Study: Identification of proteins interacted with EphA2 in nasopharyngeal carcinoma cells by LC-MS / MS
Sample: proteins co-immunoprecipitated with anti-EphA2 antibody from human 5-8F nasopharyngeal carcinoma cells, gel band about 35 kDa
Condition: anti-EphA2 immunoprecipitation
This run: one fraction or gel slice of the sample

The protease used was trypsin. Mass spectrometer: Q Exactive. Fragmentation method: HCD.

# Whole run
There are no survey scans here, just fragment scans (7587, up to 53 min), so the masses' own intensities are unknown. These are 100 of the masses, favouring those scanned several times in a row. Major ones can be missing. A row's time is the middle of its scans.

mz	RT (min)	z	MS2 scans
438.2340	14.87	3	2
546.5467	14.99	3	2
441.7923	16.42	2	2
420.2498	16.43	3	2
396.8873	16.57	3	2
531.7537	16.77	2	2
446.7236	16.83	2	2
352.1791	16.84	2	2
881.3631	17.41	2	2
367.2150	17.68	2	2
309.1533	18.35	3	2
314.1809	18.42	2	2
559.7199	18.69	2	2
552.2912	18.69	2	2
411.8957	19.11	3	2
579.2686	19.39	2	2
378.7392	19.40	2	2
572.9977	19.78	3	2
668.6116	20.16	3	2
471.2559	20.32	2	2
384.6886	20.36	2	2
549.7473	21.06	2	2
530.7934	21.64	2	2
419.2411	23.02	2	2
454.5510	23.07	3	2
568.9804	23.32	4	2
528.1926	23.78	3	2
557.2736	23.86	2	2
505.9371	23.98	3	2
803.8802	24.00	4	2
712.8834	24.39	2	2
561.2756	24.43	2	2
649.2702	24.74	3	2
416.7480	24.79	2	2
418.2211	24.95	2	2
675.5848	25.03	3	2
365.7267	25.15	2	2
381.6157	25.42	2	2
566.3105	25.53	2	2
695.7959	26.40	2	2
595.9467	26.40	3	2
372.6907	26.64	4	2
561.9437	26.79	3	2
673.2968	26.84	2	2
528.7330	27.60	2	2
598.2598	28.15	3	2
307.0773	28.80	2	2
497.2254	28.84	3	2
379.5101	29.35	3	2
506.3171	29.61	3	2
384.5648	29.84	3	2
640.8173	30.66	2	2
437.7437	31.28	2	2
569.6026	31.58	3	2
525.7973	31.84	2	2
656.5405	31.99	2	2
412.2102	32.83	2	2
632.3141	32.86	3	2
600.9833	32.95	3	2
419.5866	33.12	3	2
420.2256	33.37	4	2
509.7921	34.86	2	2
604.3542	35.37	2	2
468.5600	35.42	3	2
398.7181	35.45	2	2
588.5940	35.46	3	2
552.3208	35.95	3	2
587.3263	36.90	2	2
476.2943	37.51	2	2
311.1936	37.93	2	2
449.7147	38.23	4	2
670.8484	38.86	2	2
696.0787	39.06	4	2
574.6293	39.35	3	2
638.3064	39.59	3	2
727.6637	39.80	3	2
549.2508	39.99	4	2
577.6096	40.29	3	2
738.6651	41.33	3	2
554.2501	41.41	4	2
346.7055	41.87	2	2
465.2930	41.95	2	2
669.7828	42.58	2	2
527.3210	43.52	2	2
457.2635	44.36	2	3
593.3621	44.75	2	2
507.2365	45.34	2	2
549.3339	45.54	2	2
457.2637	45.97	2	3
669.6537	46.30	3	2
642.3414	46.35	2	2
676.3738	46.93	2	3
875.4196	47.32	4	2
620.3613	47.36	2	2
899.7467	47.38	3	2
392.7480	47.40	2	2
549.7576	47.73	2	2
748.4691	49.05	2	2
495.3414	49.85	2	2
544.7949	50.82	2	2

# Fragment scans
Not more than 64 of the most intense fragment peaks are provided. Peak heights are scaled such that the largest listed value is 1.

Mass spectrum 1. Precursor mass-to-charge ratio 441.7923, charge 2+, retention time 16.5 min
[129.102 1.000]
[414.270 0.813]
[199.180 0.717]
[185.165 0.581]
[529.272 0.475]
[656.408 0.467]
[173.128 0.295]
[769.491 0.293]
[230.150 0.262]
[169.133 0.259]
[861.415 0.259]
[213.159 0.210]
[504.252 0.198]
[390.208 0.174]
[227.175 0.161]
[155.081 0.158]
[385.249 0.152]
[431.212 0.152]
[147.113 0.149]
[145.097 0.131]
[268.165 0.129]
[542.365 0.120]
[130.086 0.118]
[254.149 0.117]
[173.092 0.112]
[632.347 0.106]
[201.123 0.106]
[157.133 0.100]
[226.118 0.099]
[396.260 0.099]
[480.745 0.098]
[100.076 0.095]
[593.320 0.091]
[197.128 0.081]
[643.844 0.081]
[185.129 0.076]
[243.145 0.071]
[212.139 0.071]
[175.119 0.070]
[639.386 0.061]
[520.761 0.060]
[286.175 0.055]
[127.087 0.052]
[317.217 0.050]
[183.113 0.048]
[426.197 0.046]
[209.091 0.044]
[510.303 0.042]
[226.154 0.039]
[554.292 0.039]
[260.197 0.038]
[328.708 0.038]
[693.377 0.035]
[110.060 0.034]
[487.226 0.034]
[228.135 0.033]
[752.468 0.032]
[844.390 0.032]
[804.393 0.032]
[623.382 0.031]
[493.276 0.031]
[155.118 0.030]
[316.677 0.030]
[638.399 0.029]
Peptide: LLNKPGLK
Confidence in the match: 70%
Alternative assignments: ILNKPGLK (prob. 30%)
Leucine and isoleucine cannot be told apart here.
From: Aldo-keto reductase family 1 member B1 (AKR1B1, P15121) (or a close relative)
Fragment assignments, taking the likeliest candidate:
129.102	y1-18
130.086	y1-17
147.113	y1
199.180	a2
226.154	b4-18^2
227.175	b2
260.197	y2
268.165	int(PGL)
317.217	y3
328.708	y6^2
385.249	y7^2
396.260	y4-18
414.270	y4
542.365	y5
623.382	b6
639.386	y6-17
656.408	y6
752.468	y7-17
769.491	y7

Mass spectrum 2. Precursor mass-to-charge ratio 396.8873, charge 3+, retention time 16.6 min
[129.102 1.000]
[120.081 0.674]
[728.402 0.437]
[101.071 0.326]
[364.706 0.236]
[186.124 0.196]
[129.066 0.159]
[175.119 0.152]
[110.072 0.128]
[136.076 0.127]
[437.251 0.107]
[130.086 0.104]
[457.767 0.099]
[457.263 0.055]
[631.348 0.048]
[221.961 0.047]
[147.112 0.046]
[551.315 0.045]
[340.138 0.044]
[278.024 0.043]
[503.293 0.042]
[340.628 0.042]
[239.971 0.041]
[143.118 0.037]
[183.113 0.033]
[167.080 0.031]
Peptide: GAFGKPQGTVAR
Confidence in the match: 99%
From: Ribosomal protein uL16-like (RPL10L, Q96L21) (or a close relative)
Fragment assignments:
101.071	a2
120.081	immonium F
129.066	b2
175.119	y1
186.124	int(GK)
364.706	y7^2
457.263	y9^2
503.293	y5
631.348	y6
728.402	y7

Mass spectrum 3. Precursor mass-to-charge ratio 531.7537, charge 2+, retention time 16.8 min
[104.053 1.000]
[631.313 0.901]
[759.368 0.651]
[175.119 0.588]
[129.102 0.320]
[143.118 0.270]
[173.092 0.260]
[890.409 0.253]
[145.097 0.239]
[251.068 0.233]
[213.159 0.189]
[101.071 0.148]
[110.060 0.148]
Peptide: ATMQNLNDR
Confidence in the match: 99%
From: Keratin, type I cytoskeletal 17 (KRT17, Q04695) (or a close relative), a common contaminant
Fragment assignments:
101.071	immonium Q
104.053	immonium M
145.097	a2
173.092	b2
175.119	y1
631.313	y5
759.368	y6
890.409	y7

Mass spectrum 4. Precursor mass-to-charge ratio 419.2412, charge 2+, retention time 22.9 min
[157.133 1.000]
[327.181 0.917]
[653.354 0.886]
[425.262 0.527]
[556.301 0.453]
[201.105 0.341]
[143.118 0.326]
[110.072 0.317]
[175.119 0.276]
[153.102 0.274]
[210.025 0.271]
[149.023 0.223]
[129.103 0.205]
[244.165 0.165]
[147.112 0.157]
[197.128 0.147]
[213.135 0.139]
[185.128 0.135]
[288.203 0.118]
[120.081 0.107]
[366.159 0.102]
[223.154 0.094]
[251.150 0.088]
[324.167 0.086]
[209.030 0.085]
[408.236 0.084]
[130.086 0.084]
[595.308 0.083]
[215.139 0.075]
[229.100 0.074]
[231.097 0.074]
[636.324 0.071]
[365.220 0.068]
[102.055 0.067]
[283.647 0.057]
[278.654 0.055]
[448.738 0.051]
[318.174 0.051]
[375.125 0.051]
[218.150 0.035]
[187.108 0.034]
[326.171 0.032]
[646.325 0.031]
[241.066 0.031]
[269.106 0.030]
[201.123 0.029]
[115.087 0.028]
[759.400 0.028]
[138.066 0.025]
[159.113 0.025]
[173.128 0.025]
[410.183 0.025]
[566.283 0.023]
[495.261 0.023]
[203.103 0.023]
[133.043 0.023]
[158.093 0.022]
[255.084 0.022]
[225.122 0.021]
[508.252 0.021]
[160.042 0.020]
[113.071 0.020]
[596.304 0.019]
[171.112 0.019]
Peptide: ALPMHIR
Confidence in the match: 95%
From: Beta-lactoglobulin (LGB, P02754, Bos taurus), a common contaminant
Fragment assignments:
110.072	immonium H
157.133	a2
158.093	y1-17
175.119	y1
185.128	b2
201.105	int(PM-28)
223.154	int(HI-28)
229.100	int(PM)
251.150	int(HI)
269.106	int(MH)
278.654	y4^2
288.203	y2
327.181	y5^2
366.159	int(PMH)
408.236	y3-17
425.262	y3
556.301	y4
636.324	y5-17
653.354	y5

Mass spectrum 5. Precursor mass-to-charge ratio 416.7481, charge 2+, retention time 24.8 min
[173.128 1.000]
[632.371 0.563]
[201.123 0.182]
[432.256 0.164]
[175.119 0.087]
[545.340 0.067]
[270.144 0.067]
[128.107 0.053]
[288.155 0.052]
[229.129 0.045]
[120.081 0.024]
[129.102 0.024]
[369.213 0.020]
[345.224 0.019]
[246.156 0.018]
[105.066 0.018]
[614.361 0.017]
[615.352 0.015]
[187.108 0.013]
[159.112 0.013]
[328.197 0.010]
Peptide: SISISVAR
Confidence in the match: 99%
From: Keratin, type II cytoskeletal 1 (KRT1, P04264) (or a close relative), a common contaminant
Fragment assignments:
159.112	int(SV-28)
173.128	a2
175.119	y1
187.108	int(SV)
201.123	b2
229.129	y2-17
246.156	y2
270.144	b3-18
288.155	b3
328.197	y3-17
345.224	y3
432.256	y4
545.340	y5
614.361	y6-18
632.371	y6

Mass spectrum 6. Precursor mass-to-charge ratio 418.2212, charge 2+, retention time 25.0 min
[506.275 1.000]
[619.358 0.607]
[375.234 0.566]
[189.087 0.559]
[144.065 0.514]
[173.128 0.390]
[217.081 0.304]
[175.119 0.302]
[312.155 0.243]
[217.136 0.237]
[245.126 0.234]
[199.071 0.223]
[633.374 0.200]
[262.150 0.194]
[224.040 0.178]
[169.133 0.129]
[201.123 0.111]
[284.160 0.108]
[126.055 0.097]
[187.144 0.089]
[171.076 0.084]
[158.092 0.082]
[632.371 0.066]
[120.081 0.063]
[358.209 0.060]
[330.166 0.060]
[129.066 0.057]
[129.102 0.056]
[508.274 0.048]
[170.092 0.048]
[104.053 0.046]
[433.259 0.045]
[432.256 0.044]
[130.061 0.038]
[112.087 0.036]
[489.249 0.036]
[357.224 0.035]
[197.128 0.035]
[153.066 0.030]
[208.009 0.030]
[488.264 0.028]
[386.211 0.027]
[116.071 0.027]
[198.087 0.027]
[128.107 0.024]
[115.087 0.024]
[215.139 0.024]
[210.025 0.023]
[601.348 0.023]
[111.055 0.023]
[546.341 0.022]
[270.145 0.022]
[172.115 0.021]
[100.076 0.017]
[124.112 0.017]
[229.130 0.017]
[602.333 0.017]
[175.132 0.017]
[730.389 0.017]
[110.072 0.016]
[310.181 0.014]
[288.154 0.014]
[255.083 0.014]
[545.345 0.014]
Peptide: DTLMISR
Confidence in the match: 95%
From: Immunoglobulin gamma-1 heavy chain (P0DOX5) (or a close relative)
Fragment assignments:
104.053	immonium M
112.087	immonium R-17
158.092	y1-17
173.128	int(IS-28)
175.119	y1
187.144	int(TL-28)
189.087	a2
197.128	int(TL-18)
199.071	b2-18
201.123	int(IS)
215.139	int(TL)
217.081	b2
245.126	y2-17
262.150	y2
310.181	y5^2
312.155	b3-18
330.166	b3
357.224	y3-18
358.209	y3-17
375.234	y3
488.264	y4-18
489.249	y4-17
506.275	y4
601.348	y5-18
602.333	y5-17
619.358	y5

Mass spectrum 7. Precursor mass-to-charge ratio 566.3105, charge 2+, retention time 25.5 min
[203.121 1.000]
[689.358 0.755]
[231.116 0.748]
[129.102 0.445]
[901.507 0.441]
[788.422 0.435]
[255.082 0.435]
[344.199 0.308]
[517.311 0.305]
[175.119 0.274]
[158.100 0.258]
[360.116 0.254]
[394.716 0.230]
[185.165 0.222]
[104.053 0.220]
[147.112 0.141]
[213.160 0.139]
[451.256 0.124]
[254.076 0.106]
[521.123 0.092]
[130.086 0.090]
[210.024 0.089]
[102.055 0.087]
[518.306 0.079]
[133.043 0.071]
Peptide: MVLVGDVKDR
Confidence in the match: 99%
From: Ribose-phosphate pyrophosphokinase 1 (PRPS1, P60891) (or a close relative)
Fragment assignments:
104.053	immonium M
175.119	y1
185.165	int(VL-28)
203.121	a2
213.160	int(VL)
231.116	b2
344.199	b3
394.716	y7^2
451.256	y8^2
517.311	y4
689.358	y6
788.422	y7
901.507	y8

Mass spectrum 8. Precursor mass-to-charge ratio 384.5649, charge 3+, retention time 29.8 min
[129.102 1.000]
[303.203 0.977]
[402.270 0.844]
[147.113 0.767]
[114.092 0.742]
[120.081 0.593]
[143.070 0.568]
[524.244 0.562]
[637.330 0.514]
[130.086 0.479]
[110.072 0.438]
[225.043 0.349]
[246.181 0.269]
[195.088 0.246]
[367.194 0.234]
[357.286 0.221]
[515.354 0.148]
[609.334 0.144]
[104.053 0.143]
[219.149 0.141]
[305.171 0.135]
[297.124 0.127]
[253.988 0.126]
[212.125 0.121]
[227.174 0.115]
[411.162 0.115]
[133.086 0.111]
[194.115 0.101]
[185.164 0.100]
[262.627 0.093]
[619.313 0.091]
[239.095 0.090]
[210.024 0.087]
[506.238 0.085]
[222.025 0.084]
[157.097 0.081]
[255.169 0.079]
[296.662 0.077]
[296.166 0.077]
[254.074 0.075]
Peptide: LGHTDILVGVK
Confidence in the match: 99%
From: Exosome complex component RRP42 (EXOSC7, Q15024)
Fragment assignments:
110.072	immonium H
129.102	y1-18
130.086	y1-17
147.113	y1
157.097	int(VG)
195.088	int(GH)
227.174	int(IL)
246.181	y2
262.627	b5^2
303.203	y3
402.270	y4
411.162	int(GHTD)
506.238	b5-18
515.354	y5
524.244	b5
609.334	a6
619.313	b6-18
637.330	b6

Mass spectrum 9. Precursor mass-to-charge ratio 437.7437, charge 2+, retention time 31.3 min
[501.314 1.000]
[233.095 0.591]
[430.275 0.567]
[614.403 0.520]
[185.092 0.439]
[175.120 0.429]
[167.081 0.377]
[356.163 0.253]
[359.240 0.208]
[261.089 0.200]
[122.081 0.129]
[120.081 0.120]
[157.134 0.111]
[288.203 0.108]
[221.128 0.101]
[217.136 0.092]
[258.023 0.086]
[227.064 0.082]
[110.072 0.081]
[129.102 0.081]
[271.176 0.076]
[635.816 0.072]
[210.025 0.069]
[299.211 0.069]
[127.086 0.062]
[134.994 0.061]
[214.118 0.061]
Peptide: EMLAAALR
Confidence in the match: 99%
From: Transcription elongation factor A protein 1 (TCEA1, P23193)
Fragment assignments:
175.120	y1
214.118	int(AAA)
233.095	a2
261.089	b2
271.176	y2-17
288.203	y2
356.163	b3-18
359.240	y3
430.275	y4
501.314	y5
614.403	y6

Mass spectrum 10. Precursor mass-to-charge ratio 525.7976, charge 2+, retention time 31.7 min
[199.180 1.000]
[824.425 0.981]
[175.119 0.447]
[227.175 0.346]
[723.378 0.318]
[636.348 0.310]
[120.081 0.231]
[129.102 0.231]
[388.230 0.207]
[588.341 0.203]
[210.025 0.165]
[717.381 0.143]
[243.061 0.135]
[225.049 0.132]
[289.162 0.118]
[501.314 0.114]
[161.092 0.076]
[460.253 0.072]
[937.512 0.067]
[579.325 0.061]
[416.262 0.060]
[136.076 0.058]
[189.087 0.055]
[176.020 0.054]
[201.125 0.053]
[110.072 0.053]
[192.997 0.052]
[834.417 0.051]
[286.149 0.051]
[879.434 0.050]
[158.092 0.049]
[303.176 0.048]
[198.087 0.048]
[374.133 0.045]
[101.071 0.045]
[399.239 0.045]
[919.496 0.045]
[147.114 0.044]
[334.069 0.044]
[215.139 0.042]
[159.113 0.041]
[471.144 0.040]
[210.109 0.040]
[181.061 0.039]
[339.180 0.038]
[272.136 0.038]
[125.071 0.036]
Peptide: LLTSGYLQR
Confidence in the match: 99%
From: Ubiquitin thioesterase OTUB1 (OTUB1, Q96FW1)
Fragment assignments:
101.071	immonium Q
136.076	immonium Y
158.092	y1-17
161.092	int(TS-28)
175.119	y1
189.087	int(TS)
199.180	a2
215.139	int(LT)
227.175	b2
286.149	y2-17
303.176	y2
399.239	y3-17
416.262	y3
460.253	y8-18^2
579.325	y4
636.348	y5
723.378	y6
824.425	y7
919.496	y8-18
937.512	y8

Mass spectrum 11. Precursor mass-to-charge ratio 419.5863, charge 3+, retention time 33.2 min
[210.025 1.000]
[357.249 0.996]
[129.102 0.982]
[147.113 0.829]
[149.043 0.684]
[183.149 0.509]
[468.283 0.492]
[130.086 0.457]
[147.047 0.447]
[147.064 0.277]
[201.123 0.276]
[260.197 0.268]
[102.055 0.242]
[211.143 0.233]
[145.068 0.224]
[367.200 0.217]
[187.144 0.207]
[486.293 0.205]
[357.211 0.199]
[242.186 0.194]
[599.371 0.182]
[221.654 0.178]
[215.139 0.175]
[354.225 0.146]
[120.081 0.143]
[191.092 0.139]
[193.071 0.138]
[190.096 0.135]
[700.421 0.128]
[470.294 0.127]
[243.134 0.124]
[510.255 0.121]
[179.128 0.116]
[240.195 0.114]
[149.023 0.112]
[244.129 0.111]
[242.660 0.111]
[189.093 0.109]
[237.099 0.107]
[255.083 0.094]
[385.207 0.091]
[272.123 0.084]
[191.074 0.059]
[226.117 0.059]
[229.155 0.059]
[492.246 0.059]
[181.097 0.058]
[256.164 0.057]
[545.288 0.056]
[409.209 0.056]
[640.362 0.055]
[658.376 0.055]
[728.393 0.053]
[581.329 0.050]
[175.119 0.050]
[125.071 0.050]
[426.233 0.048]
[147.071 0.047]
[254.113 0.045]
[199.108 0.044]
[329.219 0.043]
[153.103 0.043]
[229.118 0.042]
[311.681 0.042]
Peptide: IKDLSTIEPLK
Confidence in the match: 50%
Alternative assignments: LKDISTLEPLK (prob. 50%)
Leucine and isoleucine cannot be told apart here.
From: Acidic leucine-rich nuclear phosphoprotein 32 family member A (ANP32A, P39687) (or a close relative)
Fragment assignments, taking the likeliest candidate:
102.055	immonium E
129.102	y1-18
130.086	y1-17
147.113	y1
179.128	y3^2
242.186	b2
260.197	y2
329.219	a3
357.211	b3
357.249	y3
468.283	y4-18
470.294	b4
486.293	y4
599.371	y5
640.362	b6-18
658.376	b6
700.421	y6

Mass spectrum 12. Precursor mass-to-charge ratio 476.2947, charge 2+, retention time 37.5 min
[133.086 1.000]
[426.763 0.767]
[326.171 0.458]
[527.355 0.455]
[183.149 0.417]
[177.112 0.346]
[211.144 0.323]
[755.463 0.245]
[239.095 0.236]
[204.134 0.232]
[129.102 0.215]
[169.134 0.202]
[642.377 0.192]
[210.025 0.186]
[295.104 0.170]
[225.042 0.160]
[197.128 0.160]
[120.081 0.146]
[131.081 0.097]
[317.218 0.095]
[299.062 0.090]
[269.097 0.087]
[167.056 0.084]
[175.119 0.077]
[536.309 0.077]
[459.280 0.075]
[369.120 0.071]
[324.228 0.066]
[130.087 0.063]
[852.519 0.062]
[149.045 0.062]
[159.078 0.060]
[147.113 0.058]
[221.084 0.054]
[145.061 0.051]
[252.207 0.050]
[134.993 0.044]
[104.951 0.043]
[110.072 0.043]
Peptide: VPLDPLIGK
Confidence in the match: 99%
From: Cytosolic Fe-S cluster assembly factor NUBP1 (NUBP1, P53384)
Fragment assignments:
129.102	y1-18
130.087	y1-17
147.113	y1
169.134	a2
197.128	b2
204.134	y2
317.218	y3
324.228	int(PLI)
326.171	int(PLD)
426.763	y8^2
527.355	y5
536.309	int(PLDPL)
642.377	y6
755.463	y7
852.519	y8

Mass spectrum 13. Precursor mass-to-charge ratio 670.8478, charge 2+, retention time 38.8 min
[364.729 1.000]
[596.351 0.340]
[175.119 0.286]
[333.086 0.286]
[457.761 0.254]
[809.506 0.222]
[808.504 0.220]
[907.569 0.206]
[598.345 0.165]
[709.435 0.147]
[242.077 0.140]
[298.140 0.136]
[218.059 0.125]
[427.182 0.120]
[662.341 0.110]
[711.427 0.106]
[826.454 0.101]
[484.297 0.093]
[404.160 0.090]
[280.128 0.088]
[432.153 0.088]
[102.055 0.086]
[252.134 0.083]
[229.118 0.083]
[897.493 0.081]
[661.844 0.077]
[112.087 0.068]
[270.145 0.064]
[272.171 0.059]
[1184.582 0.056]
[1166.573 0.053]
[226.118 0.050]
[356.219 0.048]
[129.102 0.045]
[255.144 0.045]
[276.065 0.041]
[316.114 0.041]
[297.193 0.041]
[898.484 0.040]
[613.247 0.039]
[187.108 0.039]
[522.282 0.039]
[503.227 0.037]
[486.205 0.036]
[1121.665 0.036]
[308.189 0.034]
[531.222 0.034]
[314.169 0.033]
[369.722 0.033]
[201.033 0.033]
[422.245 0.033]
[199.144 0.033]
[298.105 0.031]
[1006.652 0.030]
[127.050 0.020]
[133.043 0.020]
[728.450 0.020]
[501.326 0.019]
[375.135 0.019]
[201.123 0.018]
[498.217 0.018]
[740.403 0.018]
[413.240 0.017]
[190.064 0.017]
Peptide: (-17.03)-QSVEADINGLRR
Confidence in the match: 99%
From: Keratin, type I cytoskeletal 10 (KRT10, P13645) (or a close relative), a common contaminant
Fragment assignments:
102.055	immonium E
112.087	immonium R-17
175.119	y1
187.108	int(SV)
201.123	int(VE-28)
229.118	int(VE)
270.145	a3
280.128	b3-18
298.105	int(EAD-18)
298.140	b3
316.114	int(EAD)
356.219	y6-17^2
364.729	y6^2
413.240	y7-18^2
422.245	y7^2
427.182	b4
457.761	y8^2
484.297	y4-17
498.217	b5
501.326	y4
522.282	y9^2
598.345	y5-17
613.247	b6
661.844	precursor-18^2
662.341	precursor-17^2
711.427	y6-17
728.450	y6
826.454	y7-17
897.493	y8-17
1166.573	b11

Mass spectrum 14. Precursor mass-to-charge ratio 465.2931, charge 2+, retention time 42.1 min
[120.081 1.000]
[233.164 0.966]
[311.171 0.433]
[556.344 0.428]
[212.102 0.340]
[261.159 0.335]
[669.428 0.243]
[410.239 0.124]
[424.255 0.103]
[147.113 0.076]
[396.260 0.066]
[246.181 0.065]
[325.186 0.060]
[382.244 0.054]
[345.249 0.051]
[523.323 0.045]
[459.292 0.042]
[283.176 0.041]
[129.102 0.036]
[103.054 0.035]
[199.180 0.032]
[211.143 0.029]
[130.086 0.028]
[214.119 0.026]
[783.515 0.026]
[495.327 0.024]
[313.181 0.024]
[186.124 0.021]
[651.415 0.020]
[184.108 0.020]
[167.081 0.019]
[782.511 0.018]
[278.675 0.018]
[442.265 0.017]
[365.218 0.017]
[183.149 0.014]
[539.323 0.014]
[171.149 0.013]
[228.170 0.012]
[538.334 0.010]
Peptide: FIIPNVVK
Confidence in the match: 99%
From: L-lactate dehydrogenase A chain (LDHA, P00338)
Fragment assignments:
120.081	immonium F
129.102	y1-18
130.086	y1-17
147.113	y1
183.149	int(IP-28)
184.108	int(PN-28)
186.124	int(NV-28)
211.143	int(IP)
212.102	int(PN)
214.119	int(NV)
228.170	y2-18
233.164	a2
246.181	y2
261.159	b2
278.675	y5^2
311.171	int(PNV)
325.186	int(IPN)
345.249	y3
410.239	int(PNVV)
424.255	int(IPNV)
442.265	y4-17
459.292	y4
539.323	y5-17
556.344	y5
669.428	y6
782.511	y7

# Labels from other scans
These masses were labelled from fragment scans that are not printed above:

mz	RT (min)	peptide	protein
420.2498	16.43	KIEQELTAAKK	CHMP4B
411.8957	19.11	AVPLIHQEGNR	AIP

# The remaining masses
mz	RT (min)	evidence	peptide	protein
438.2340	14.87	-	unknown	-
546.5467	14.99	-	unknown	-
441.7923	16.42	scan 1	LLNKPGLK (I or L uncertain)	AKR1B1 (or a close relative)
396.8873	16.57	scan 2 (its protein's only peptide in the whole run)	GAFGKPQGTVAR	RPL10L (or a close relative) (rests on one peptide)
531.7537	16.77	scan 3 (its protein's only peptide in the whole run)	ATMQNLNDR	KRT17 (or a close relative), a contaminant (rests on one peptide)
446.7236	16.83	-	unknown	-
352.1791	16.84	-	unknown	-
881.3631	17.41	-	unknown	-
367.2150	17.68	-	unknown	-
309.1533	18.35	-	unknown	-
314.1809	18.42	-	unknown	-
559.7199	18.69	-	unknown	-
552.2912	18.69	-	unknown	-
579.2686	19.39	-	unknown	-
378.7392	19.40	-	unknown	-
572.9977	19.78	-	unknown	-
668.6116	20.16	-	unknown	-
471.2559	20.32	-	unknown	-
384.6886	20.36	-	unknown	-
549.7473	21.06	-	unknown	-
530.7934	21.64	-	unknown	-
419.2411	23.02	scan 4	ALPMHIR	LGB of Bos taurus, a contaminant
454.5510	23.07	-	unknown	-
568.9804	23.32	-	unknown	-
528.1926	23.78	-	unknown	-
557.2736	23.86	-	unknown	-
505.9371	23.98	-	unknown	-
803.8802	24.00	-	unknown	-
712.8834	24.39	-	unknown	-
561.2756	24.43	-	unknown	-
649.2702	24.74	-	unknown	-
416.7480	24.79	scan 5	SISISVAR	KRT1 (or a close relative), a contaminant
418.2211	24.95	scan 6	DTLMISR	Immunoglobulin gamma-1 heavy chain (P0DOX5) (or a close relative)
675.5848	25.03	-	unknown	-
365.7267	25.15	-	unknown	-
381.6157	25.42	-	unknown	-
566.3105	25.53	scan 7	MVLVGDVKDR	PRPS1 (or a close relative)
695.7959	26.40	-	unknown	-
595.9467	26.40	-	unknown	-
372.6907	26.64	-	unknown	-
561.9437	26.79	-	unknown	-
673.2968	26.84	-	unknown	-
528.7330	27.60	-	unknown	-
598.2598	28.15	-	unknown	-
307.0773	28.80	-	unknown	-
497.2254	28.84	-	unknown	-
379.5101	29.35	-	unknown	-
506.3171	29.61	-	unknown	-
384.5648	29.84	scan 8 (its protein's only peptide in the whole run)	LGHTDILVGVK	EXOSC7 (rests on one peptide)
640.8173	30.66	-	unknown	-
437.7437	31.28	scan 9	EMLAAALR	TCEA1
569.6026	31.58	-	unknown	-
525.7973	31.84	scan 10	LLTSGYLQR	OTUB1
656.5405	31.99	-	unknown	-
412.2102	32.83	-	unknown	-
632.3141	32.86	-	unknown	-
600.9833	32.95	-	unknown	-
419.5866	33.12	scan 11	IKDLSTIEPLK (I or L uncertain)	ANP32A (or a close relative)
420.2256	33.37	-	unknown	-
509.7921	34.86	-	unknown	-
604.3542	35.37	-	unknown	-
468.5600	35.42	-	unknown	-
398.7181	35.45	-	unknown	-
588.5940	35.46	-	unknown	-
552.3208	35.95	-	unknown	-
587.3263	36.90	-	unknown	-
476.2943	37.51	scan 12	VPLDPLIGK	NUBP1
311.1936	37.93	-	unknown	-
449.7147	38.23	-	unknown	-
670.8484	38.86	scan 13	(-17.03)-QSVEADINGLRR	KRT10 (or a close relative), a contaminant
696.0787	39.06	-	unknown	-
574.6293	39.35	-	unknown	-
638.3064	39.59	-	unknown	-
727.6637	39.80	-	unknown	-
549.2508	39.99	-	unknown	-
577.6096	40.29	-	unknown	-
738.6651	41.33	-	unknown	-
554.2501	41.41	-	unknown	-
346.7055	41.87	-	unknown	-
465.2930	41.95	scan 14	FIIPNVVK	LDHA
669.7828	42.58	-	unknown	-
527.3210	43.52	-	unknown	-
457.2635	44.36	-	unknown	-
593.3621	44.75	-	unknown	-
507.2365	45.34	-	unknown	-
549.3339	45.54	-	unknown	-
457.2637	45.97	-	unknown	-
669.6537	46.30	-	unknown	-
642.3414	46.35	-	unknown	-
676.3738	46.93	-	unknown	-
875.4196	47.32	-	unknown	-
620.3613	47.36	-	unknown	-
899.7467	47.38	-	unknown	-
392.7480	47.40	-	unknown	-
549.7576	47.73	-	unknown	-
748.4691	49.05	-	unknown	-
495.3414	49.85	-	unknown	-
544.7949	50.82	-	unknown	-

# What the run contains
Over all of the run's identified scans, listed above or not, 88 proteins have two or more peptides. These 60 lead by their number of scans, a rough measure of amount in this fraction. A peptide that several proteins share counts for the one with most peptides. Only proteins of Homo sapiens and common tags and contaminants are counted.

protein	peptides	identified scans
Albumin (ALB, P02769, Bos taurus), a common contaminant	51	87
Keratin, type II cytoskeletal 1 (KRT1, P04264), a common contaminant	31	37
Large ribosomal subunit protein uL18 (RPL5, P46777)	17	31
Keratin, type II cytoskeletal 2 epidermal (KRT2, P35908), a common contaminant	27	29
Keratin, type I cytoskeletal 10 (KRT10, P13645), a common contaminant	20	27
Keratin, type I cytoskeletal 9 (KRT9, P35527), a common contaminant	12	19
Annexin A2 (ANXA2, P07355)	14	17
Large ribosomal subunit protein uL10 (RPLP0, P05388)	10	17
Large ribosomal subunit protein eL6 (RPL6, Q02878)	13	15
Prohibitin-2 (PHB2, Q99623)	12	13
Heterogeneous nuclear ribonucleoprotein A3 (HNRNPA3, P51991)	8	13
Heterogeneous nuclear ribonucleoproteins A2/B1 (HNRNPA2B1, P22626)	10	12
L-lactate dehydrogenase A chain (LDHA, P00338)	7	12
Leucine-rich repeat-containing protein 59 (LRRC59, Q96AG4)	8	11
Ribose-phosphate pyrophosphokinase 1 (PRPS1, P60891)	8	11
Proliferating cell nuclear antigen (PCNA, P12004)	7	11
Trypsin (P00761, Sus scrofa), a common contaminant	5	11
Malate dehydrogenase, mitochondrial (MDH2, P40926)	8	8
Thioredoxin-like protein 1 (TXNL1, O43396)	7	8
Histone H1.4 (H1-4, P10412) (or a close relative)	6	8
Heterogeneous nuclear ribonucleoprotein A1 (HNRNPA1, P09651) (or a close relative)	6	8
Elongation factor 1-alpha 1 (EEF1A1, P68104) (or a close relative)	7	7
Albumin (ALB, P02768)	7	7
Large ribosomal subunit protein eL8 (RPL7A, P62424)	7	7
Small ribosomal subunit protein eS1 (RPS3A, P61247)	7	7
Actin, cytoplasmic 2 (ACTG1, P63261) (or a close relative)	6	7
Transcription elongation factor A protein 1 (TCEA1, P23193)	5	7
Keratin, type II cytoskeletal 5 (KRT5, P13647), a common contaminant	6	6
AH receptor-interacting protein (AIP, O00170)	5	6
Elongation factor 1-delta (EEF1D, P29692)	4	6
Beta-lactoglobulin (LGB, P02754, Bos taurus), a common contaminant	4	6
Vesicular integral-membrane protein VIP36 (LMAN2, Q12907)	5	5
Acidic leucine-rich nuclear phosphoprotein 32 family member A (ANP32A, P39687)	5	5
Small ribosomal subunit protein uS3 (RPS3, P23396)	5	5
Malate dehydrogenase, cytoplasmic (MDH1, P40925)	3	5
Serine/arginine-rich splicing factor 1 (SRSF1, Q07955)	3	5
Aldo-keto reductase family 1 member B1 (AKR1B1, P15121)	4	4
Thiosulfate sulfurtransferase (TST, Q16762)	4	4
26S proteasome non-ATPase regulatory subunit 14 (PSMD14, O00487)	4	4
Charged multivesicular body protein 4b (CHMP4B, Q9H444)	4	4
LIM and SH3 domain protein 1 (LASP1, Q14847)	4	4
Hornerin (HRNR, Q86YZ3), a common contaminant	4	4
Aflatoxin B1 aldehyde reductase member 2 (AKR7A2, O43488)	4	4
Small ribosomal subunit protein uS5 (RPS2, P15880)	4	4
Splicing factor U2AF 35 kDa subunit (U2AF1, Q01081)	3	4
rRNA 2'-O-methyltransferase fibrillarin (FBL, P22087)	3	4
Nucleophosmin (NPM1, P06748)	3	4
Heterogeneous nuclear ribonucleoprotein A0 (HNRNPA0, Q13151)	3	4
Guanine nucleotide-binding protein G(I)/G(S)/G(T) subunit beta-2 (GNB2, P62879)	3	3
Tubulin beta-4B chain (TUBB4B, P68371) (or a close relative)	3	3
Heterogeneous nuclear ribonucleoprotein K (HNRNPK, P61978)	3	3
Keratin, type I cytoskeletal 14 (KRT14, P02533) (or a close relative), a common contaminant	3	3
Keratin, type I cytoskeletal 16 (KRT16, P08779), a common contaminant	3	3
Ephrin type-A receptor 2 (EPHA2, P29317)	3	3
Small ribosomal subunit protein eS4, X isoform (RPS4X, P62701)	3	3
Syntaxin-12 (STX12, Q86Y82)	3	3
Calponin-2 (CNN2, Q99439)	3	3
Ribose-phosphate pyrophosphokinase 2 (PRPS2, P11908)	3	3
Cytosolic Fe-S cluster assembly factor NUBP1 (NUBP1, P53384)	2	3
Immunoglobulin gamma-1 heavy chain (P0DOX5) (or a close relative)	2	3